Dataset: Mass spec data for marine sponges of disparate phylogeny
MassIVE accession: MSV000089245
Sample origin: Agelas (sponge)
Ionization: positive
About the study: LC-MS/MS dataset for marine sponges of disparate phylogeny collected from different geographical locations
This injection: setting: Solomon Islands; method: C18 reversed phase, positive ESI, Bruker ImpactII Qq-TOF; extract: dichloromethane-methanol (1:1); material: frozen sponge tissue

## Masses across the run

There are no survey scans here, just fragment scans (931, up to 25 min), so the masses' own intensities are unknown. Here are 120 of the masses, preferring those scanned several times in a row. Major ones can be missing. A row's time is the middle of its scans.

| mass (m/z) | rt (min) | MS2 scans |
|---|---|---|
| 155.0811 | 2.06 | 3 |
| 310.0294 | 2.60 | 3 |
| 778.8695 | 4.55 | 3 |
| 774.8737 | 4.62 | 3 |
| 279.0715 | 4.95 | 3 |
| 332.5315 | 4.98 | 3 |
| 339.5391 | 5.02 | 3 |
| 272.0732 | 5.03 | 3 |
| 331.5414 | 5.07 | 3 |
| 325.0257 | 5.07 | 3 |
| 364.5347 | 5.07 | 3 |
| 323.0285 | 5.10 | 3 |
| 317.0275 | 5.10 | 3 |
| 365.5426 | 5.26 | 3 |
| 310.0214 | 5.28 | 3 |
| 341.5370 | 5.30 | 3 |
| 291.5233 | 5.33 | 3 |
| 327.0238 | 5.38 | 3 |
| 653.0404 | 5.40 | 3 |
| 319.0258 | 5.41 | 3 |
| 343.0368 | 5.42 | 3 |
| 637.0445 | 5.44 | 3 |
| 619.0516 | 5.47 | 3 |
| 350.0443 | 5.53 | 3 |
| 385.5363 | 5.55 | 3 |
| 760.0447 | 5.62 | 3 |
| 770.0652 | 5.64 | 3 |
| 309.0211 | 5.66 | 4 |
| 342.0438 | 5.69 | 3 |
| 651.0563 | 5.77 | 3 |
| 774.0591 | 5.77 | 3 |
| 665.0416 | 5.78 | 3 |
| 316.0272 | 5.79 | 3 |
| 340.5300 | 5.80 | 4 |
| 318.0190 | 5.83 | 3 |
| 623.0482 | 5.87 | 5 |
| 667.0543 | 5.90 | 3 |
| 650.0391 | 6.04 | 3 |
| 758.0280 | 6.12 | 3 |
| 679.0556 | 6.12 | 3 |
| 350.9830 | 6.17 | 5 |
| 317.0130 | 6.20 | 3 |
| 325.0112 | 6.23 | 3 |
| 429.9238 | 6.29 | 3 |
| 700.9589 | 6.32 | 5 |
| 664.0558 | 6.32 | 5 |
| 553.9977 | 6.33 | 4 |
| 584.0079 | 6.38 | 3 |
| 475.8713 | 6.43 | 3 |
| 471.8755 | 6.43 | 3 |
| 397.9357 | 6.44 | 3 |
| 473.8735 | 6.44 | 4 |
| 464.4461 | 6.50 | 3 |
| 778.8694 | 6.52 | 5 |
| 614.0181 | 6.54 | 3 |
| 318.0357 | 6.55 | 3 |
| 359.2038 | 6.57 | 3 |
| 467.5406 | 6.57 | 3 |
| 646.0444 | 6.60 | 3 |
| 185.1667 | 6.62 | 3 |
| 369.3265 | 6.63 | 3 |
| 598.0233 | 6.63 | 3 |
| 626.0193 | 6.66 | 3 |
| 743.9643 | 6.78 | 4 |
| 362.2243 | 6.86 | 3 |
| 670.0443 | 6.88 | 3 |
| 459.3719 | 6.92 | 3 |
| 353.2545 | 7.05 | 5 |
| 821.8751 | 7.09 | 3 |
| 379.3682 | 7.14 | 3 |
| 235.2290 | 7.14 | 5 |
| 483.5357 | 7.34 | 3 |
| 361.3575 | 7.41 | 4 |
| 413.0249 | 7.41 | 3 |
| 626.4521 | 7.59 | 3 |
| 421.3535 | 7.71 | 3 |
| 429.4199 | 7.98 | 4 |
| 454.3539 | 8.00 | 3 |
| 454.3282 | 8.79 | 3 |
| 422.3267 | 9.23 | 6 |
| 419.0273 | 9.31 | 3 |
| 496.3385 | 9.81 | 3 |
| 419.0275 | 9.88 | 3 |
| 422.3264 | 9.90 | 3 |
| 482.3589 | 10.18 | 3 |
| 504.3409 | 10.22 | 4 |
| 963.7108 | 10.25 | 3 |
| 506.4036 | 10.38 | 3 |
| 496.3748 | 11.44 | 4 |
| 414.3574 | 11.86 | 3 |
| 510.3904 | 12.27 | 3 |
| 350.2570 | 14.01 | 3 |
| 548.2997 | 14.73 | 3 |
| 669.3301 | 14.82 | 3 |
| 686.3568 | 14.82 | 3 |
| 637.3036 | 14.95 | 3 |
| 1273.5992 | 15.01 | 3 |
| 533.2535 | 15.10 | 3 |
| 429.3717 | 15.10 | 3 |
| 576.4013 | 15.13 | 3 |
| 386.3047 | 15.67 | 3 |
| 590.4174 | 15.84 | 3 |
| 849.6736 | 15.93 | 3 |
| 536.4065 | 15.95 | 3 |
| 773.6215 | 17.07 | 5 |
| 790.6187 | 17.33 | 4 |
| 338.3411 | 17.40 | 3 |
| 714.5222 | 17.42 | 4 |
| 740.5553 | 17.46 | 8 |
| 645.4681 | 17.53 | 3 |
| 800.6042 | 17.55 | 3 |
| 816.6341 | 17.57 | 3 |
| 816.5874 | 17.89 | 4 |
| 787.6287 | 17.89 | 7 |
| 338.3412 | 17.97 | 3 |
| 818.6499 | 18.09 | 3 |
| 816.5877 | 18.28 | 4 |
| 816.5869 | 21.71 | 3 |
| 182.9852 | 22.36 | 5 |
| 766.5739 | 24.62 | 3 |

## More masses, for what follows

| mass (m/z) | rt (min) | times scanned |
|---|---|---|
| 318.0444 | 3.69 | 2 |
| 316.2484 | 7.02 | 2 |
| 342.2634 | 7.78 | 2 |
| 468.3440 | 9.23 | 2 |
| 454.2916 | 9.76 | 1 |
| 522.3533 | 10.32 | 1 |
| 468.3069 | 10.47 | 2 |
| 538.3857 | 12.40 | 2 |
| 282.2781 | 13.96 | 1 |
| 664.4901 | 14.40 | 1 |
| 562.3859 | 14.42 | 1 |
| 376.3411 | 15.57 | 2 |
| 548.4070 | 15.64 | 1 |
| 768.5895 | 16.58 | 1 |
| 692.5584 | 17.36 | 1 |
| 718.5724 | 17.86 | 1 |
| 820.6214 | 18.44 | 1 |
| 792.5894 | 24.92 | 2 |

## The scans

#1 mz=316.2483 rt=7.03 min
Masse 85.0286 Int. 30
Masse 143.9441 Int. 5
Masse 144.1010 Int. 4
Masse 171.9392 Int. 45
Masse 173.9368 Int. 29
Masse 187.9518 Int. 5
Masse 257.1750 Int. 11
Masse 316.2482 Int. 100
Lipid: CAR 10:0 (C17H33NO4, [M+H]+).
Assigned peaks:
85.0286 C4H5O2+
144.1010 C7H14NO2+
257.1750 C14H25O4+ (loss of C3H9N)
316.2482 C17H34NO4+ precursor

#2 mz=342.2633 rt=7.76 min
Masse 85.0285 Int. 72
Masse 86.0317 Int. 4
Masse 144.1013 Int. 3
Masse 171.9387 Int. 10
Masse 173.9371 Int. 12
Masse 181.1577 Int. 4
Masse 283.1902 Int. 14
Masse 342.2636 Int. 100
[M+H]+ of CAR 12:1, C19H35NO4 (rule-based lipid annotation).
Assigned peaks:
85.0285 C4H5O2+
144.1013 C7H14NO2+
181.1577 C12H21O+
283.1902 C16H27O4+ (loss of C3H9N)
342.2636 C19H36NO4+ precursor

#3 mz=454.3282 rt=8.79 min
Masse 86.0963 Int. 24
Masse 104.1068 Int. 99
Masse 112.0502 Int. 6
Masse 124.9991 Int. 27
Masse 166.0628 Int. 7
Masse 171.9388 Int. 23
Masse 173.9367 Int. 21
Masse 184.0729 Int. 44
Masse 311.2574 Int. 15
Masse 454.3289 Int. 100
Probably LPC O-14:0, C22H48NO6P, as [M+H]+.
Assigned peaks:
86.0963 C5H12N+
104.1068 C5H14NO+
124.9991 C2H6O4P+
166.0628 C5H13NO3P+
184.0729 C5H15NO4P+
311.2574 C19H35O3+
454.3289 C22H49NO6P+ precursor

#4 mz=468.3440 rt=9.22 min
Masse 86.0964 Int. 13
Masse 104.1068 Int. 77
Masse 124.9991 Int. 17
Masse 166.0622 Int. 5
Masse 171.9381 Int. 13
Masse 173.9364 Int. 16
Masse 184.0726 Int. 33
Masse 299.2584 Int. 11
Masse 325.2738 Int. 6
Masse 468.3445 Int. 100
Probably LPC O-15:0, C23H50NO6P, as [M+H]+.
Assigned peaks:
86.0964 C5H12N+
104.1068 C5H14NO+
124.9991 C2H6O4P+
166.0622 C5H13NO3P+
184.0726 C5H15NO4P+
299.2584 C18H35O3+
325.2738 C20H37O3+
468.3445 C23H51NO6P+ precursor

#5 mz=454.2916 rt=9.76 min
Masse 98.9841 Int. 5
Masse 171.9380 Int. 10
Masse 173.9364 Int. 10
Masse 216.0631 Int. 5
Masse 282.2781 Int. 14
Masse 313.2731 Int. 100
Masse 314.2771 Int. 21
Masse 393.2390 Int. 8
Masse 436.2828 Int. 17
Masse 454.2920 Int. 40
Level 3: LPE 16:0 | C21H44NO7P | [M+H]+.
Assigned peaks:
98.9841 H4O4P+
216.0631 C5H15NO6P+
282.2781 C18H36NO+
313.2731 C19H37O3+
393.2390 C19H38O6P+ (loss of C2H7NO)
436.2828 C21H43NO6P+ (loss of H2O)
454.2920 C21H45NO7P+ precursor

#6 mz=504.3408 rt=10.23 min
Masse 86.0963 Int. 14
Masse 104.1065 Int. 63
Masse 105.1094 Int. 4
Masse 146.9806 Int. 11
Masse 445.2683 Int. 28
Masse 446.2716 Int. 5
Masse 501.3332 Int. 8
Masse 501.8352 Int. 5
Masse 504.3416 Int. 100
Tentatively the lipid LPC O-16:0 (C24H52NO6P, [M+Na]+).
Assigned peaks:
86.0963 C5H12N+
104.1065 C5H14NO+
146.9806 C2H5NaO4P+
445.2683 C21H43NaO6P+ (loss of C3H9N)

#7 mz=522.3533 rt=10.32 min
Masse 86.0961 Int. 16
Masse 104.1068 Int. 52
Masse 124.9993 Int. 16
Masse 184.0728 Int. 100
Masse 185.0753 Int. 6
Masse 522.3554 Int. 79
Level 3: LPC 18:1 | C26H52NO7P | [M+H]+.
Assigned peaks:
86.0961 C5H12N+
104.1068 C5H14NO+
124.9993 C2H6O4P+
184.0728 C5H15NO4P+
522.3554 C26H53NO7P+ precursor

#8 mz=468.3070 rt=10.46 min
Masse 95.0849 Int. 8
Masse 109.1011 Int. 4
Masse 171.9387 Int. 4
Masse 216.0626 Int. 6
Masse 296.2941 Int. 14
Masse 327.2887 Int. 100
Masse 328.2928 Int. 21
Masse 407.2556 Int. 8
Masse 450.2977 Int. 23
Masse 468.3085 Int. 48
[M+H]+ of LPE 17:0, C22H46NO7P (rule-based lipid annotation).
Assigned peaks:
95.0849 C7H11+
109.1011 C8H13+
216.0626 C5H15NO6P+
296.2941 C19H38NO+
327.2887 C20H39O3+
407.2556 C20H40O6P+ (loss of C2H7NO)
450.2977 C22H45NO6P+ (loss of H2O)
468.3085 C22H47NO7P+ precursor

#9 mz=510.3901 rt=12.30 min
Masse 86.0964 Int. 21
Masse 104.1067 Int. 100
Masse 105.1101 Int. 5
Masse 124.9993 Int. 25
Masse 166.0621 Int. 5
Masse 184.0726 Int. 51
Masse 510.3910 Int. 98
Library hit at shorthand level: LPC O-18:0 | C26H56NO6P | [M+H]+.
Assigned peaks:
86.0964 C5H12N+
104.1067 C5H14NO+
124.9993 C2H6O4P+
166.0621 C5H13NO3P+
184.0726 C5H15NO4P+
510.3910 C26H57NO6P+ precursor

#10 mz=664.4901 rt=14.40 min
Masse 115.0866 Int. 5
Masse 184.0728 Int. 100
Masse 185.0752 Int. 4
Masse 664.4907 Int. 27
Tentatively the lipid PC 27:0 (C35H70NO8P, [M+H]+).
Assigned peaks:
184.0728 C5H15NO4P+
664.4907 C35H71NO8P+ precursor

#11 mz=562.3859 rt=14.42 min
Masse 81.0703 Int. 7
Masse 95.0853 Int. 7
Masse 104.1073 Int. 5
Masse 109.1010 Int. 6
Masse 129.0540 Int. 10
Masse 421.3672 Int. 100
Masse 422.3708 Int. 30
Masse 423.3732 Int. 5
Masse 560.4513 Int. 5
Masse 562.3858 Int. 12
Fragments are those of a lysophosphatidylethanolamine. Mass fits LPE 24:2, C29H56NO7P, as [M+H]+.
Assigned peaks:
81.0703 C6H9+
95.0853 C7H11+
109.1010 C8H13+
129.0540 C6H9O3+
421.3672 C27H49O3+
562.3858 C29H57NO7P+ precursor

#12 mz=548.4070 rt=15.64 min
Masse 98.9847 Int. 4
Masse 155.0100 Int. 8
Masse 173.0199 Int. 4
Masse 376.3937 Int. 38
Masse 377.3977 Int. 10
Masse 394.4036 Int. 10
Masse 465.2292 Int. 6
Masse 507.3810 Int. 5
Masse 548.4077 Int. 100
Probably LPE O-24:2, C29H58NO6P, as [M+H]+.
Assigned peaks:
98.9847 H4O4P+
155.0100 C3H8O5P+
173.0199 C3H10O6P+
376.3937 C26H50N+
394.4036 C26H52NO+
507.3810 C27H56O6P+ (loss of C2H3N)
548.4077 C29H59NO6P+ precursor

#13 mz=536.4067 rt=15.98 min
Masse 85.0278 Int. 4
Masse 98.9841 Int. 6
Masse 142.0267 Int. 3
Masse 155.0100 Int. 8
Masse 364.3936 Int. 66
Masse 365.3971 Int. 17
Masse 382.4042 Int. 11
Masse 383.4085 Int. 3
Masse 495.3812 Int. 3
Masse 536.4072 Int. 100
Tentatively the lipid LPE O-23:1 (C28H58NO6P, [M+H]+).
Assigned peaks:
85.0278 C4H5O2+
98.9841 H4O4P+
142.0267 C2H9NO4P+
155.0100 C3H8O5P+
364.3936 C25H50N+
382.4042 C25H52NO+
495.3812 C26H56O6P+ (loss of C2H3N)
536.4072 C28H59NO6P+ precursor

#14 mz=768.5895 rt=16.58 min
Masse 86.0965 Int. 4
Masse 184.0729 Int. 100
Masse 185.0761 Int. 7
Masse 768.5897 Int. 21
[M+H]+ of PC O-36:4, C44H82NO7P (rule-based lipid annotation).
Assigned peaks:
86.0965 C5H12N+
184.0729 C5H15NO4P+
768.5897 C44H83NO7P+ precursor

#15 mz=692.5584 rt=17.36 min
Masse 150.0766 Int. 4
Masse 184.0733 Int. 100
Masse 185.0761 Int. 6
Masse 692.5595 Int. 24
Probably LPC 30:0, C38H78NO7P, as [M+H]+.
Assigned peaks:
150.0766 C5H12NO4+
184.0733 C5H15NO4P+
692.5595 C38H79NO7P+ precursor

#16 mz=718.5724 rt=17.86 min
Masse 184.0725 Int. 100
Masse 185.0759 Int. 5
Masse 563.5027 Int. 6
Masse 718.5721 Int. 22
[M+H]+ of PC O-32:1, C40H80NO7P (rule-based lipid annotation).
Assigned peaks:
184.0725 C5H15NO4P+
563.5027 C36H67O4+
718.5721 C40H81NO7P+ precursor

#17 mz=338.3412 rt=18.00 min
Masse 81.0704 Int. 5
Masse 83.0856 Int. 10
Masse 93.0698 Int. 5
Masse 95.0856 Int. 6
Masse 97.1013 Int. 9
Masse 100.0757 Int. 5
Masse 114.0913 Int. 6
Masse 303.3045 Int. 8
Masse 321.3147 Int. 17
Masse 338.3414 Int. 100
[M+H]+ of FA 22:1 amide, C22H43NO.
Assigned peaks:
81.0704 C6H9+
83.0856 C6H11+
93.0698 C7H9+
95.0856 C7H11+
97.1013 C7H13+
100.0757 C5H10NO+
114.0913 C6H12NO+
303.3045 C22H39+ (loss of H2O + NH3)
321.3147 C22H41O+ (loss of NH3)
338.3414 C22H44NO+ precursor

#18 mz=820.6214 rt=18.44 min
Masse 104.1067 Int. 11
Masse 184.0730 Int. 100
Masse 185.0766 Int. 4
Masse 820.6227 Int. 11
Level 3: PC O-40:6 | C48H86NO7P | [M+H]+.
Assigned peaks:
104.1067 C5H14NO+
184.0730 C5H15NO4P+
820.6227 C48H87NO7P+ precursor

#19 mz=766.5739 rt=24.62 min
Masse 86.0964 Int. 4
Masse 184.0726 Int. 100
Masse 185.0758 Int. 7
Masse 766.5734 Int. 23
ether phosphatidylcholine; PC O-36:5; C44H80NO7P; [M+H]+.
Assigned peaks:
86.0964 C5H12N+
184.0726 C5H15NO4P+
766.5734 C44H81NO7P+ precursor

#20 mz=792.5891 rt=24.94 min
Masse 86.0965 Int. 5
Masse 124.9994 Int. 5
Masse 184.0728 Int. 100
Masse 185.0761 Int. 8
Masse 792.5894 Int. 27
Level 3: PC O-38:6 | C46H82NO7P | [M+H]+.
Assigned peaks:
86.0965 C5H12N+
124.9994 C2H6O4P+
184.0728 C5H15NO4P+
792.5894 C46H83NO7P+ precursor

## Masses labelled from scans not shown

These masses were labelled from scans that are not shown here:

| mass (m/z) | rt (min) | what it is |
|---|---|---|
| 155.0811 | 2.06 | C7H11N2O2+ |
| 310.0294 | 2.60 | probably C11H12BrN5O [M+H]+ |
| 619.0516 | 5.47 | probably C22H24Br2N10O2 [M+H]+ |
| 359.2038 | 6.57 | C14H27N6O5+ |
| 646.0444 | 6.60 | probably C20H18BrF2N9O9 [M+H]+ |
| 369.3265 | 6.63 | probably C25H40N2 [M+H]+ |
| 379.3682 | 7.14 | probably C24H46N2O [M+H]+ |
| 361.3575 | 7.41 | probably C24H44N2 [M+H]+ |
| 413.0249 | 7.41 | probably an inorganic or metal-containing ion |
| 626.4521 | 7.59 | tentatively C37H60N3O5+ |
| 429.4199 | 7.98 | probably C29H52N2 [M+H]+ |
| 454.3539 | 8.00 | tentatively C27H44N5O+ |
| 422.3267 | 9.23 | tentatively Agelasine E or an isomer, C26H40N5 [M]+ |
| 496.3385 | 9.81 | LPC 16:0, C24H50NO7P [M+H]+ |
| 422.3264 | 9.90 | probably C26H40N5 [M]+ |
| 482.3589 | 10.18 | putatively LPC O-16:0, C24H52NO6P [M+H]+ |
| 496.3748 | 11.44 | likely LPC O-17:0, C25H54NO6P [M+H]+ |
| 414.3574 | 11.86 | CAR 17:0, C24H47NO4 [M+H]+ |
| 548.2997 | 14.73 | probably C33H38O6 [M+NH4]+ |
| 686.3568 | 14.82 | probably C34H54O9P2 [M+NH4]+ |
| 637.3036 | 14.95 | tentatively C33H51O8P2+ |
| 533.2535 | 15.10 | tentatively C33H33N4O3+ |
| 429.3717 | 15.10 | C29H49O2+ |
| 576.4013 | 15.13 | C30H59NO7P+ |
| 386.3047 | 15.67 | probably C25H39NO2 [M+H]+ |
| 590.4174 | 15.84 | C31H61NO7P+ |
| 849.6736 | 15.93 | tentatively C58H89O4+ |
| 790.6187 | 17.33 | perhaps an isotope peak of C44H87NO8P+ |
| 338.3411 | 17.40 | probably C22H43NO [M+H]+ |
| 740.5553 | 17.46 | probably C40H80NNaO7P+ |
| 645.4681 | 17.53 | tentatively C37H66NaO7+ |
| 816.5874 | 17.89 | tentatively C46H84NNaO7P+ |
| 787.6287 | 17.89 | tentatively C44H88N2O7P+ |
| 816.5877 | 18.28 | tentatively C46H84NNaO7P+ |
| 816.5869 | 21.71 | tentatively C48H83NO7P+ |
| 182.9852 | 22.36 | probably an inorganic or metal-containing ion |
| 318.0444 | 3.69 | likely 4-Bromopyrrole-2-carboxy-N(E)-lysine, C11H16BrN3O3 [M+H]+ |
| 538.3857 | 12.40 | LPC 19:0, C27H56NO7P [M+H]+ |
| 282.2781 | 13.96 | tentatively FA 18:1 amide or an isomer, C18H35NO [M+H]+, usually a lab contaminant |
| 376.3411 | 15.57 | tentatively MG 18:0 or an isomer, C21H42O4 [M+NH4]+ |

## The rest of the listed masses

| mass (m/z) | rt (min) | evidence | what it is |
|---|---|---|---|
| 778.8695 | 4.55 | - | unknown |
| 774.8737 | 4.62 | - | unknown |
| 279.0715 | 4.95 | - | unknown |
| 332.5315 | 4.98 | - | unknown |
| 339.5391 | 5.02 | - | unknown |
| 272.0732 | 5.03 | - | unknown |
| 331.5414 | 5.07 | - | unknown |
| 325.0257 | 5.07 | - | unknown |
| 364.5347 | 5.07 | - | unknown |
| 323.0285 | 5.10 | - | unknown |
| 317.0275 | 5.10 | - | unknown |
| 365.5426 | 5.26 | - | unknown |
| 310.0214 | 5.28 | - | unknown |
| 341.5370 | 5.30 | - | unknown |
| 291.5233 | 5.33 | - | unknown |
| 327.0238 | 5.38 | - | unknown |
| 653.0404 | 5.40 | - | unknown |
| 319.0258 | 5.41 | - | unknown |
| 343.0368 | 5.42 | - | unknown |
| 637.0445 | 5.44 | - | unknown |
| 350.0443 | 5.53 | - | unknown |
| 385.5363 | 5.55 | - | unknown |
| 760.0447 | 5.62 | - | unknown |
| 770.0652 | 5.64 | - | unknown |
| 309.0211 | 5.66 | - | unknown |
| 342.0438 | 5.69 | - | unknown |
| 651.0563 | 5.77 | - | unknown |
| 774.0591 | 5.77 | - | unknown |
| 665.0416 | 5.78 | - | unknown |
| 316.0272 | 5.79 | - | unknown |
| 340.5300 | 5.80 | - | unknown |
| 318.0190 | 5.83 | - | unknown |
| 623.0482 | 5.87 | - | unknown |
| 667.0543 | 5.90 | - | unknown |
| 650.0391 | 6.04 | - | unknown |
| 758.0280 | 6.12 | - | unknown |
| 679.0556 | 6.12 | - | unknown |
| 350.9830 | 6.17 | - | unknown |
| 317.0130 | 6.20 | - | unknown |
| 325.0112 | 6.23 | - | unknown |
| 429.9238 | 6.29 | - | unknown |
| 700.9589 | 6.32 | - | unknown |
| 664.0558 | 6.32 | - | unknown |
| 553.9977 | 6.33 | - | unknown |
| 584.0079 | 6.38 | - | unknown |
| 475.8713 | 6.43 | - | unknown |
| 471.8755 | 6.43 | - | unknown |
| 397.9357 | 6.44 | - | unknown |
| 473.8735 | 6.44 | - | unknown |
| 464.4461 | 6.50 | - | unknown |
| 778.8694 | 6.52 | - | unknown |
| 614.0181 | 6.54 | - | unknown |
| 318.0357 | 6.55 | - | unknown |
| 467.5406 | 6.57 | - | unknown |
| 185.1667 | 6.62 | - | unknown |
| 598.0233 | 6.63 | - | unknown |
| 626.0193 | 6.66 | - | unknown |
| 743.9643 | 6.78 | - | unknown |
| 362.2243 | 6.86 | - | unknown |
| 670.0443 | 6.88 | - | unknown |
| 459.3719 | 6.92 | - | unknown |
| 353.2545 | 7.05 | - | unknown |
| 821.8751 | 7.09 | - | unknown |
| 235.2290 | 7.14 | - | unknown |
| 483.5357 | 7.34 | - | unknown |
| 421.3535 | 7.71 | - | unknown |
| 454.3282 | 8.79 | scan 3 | likely LPC O-14:0, C22H48NO6P [M+H]+ |
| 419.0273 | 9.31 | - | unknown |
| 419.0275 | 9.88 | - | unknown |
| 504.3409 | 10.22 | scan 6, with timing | probably [M+Na]+ of the molecule that gives 482.3589 (putatively LPC O-16:0) |
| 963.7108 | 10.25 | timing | probably [2M+H]+ of the molecule that gives 482.3589 (putatively LPC O-16:0) |
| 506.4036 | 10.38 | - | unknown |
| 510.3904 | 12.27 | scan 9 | putatively LPC O-18:0, C26H56NO6P [M+H]+ |
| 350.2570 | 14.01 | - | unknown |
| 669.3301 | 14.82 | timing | probably [M+H]+ of the molecule that gives 686.3568 (C34H54O9P2) |
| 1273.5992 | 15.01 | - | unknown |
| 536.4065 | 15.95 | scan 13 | tentatively LPE O-23:1, C28H58NO6P [M+H]+ |
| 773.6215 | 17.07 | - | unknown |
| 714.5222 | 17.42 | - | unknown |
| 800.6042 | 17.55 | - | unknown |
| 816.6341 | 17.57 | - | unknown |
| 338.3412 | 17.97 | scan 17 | FA 22:1 amide, C22H43NO [M+H]+, usually a lab contaminant |
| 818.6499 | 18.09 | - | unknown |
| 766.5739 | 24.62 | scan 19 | PC O-36:5, C44H80NO7P [M+H]+ |
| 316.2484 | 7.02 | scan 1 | CAR 10:0, C17H33NO4 [M+H]+ |
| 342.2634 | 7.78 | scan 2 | CAR 12:1, C19H35NO4 [M+H]+ |
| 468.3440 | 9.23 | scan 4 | likely LPC O-15:0, C23H50NO6P [M+H]+ |
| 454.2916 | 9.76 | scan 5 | LPE 16:0, C21H44NO7P [M+H]+ |
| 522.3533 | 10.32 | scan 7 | LPC 18:1, C26H52NO7P [M+H]+ |
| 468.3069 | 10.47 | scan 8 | LPE 17:0, C22H46NO7P [M+H]+ |
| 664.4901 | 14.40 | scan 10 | tentatively PC 27:0, C35H70NO8P [M+H]+ |
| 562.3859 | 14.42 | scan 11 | LPE 24:2, C29H56NO7P [M+H]+ |
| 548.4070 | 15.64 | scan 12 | likely LPE O-24:2, C29H58NO6P [M+H]+ |
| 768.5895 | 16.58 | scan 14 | PC O-36:4, C44H82NO7P [M+H]+ |
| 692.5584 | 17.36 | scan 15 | likely LPC 30:0, C38H78NO7P [M+H]+ |
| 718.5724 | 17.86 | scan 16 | PC O-32:1, C40H80NO7P [M+H]+ |
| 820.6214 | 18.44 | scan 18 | PC O-40:6, C48H86NO7P [M+H]+ |
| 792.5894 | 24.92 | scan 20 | PC O-38:6, C46H82NO7P [M+H]+ |

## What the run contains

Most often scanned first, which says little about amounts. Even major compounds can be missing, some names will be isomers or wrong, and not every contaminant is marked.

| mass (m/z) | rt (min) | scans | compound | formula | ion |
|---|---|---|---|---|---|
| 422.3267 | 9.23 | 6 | tentatively Agelasine E or an isomer | C26H40N5 | [M]+ |
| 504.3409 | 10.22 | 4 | putatively LPC O-16:0 | C24H52NO6P | probably [M+Na]+ |
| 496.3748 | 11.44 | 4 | likely LPC O-17:0 | C25H54NO6P | [M+H]+ |
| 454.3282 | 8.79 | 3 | likely LPC O-14:0 | C22H48NO6P | [M+H]+ |
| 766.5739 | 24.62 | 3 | PC O-36:5 | C44H80NO7P | [M+H]+ |
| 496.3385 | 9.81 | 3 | LPC 16:0 | C24H50NO7P | [M+H]+ |
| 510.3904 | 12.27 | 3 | putatively LPC O-18:0 | C26H56NO6P | [M+H]+ |
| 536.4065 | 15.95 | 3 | tentatively LPE O-23:1 | C28H58NO6P | [M+H]+ |
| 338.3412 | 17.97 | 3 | FA 22:1 amide, usually a lab contaminant | C22H43NO | [M+H]+ |
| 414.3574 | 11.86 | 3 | CAR 17:0 | C24H47NO4 | [M+H]+ |
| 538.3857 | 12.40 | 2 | LPC 19:0 | C27H56NO7P | [M+H]+ |
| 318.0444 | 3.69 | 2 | likely 4-Bromopyrrole-2-carboxy-N(E)-lysine | C11H16BrN3O3 | [M+H]+ |
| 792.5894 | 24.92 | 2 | PC O-38:6 | C46H82NO7P | [M+H]+ |
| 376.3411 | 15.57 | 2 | tentatively MG 18:0 or an isomer | C21H42O4 | [M+NH4]+ |
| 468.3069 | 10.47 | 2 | LPE 17:0 | C22H46NO7P | [M+H]+ |
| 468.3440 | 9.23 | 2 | likely LPC O-15:0 | C23H50NO6P | [M+H]+ |
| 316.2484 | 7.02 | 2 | CAR 10:0 | C17H33NO4 | [M+H]+ |
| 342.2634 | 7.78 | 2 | CAR 12:1 | C19H35NO4 | [M+H]+ |
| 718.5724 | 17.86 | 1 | PC O-32:1 | C40H80NO7P | [M+H]+ |
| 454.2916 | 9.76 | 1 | LPE 16:0 | C21H44NO7P | [M+H]+ |
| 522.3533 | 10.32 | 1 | LPC 18:1 | C26H52NO7P | [M+H]+ |
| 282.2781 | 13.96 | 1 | tentatively FA 18:1 amide or an isomer, usually a lab contaminant | C18H35NO | [M+H]+ |
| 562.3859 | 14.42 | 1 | LPE 24:2 | C29H56NO7P | [M+H]+ |
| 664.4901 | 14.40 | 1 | tentatively PC 27:0 | C35H70NO8P | [M+H]+ |
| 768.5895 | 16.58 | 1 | PC O-36:4 | C44H82NO7P | [M+H]+ |
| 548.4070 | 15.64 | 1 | likely LPE O-24:2 | C29H58NO6P | [M+H]+ |
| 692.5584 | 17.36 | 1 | likely LPC 30:0 | C38H78NO7P | [M+H]+ |
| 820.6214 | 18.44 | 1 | PC O-40:6 | C48H86NO7P | [M+H]+ |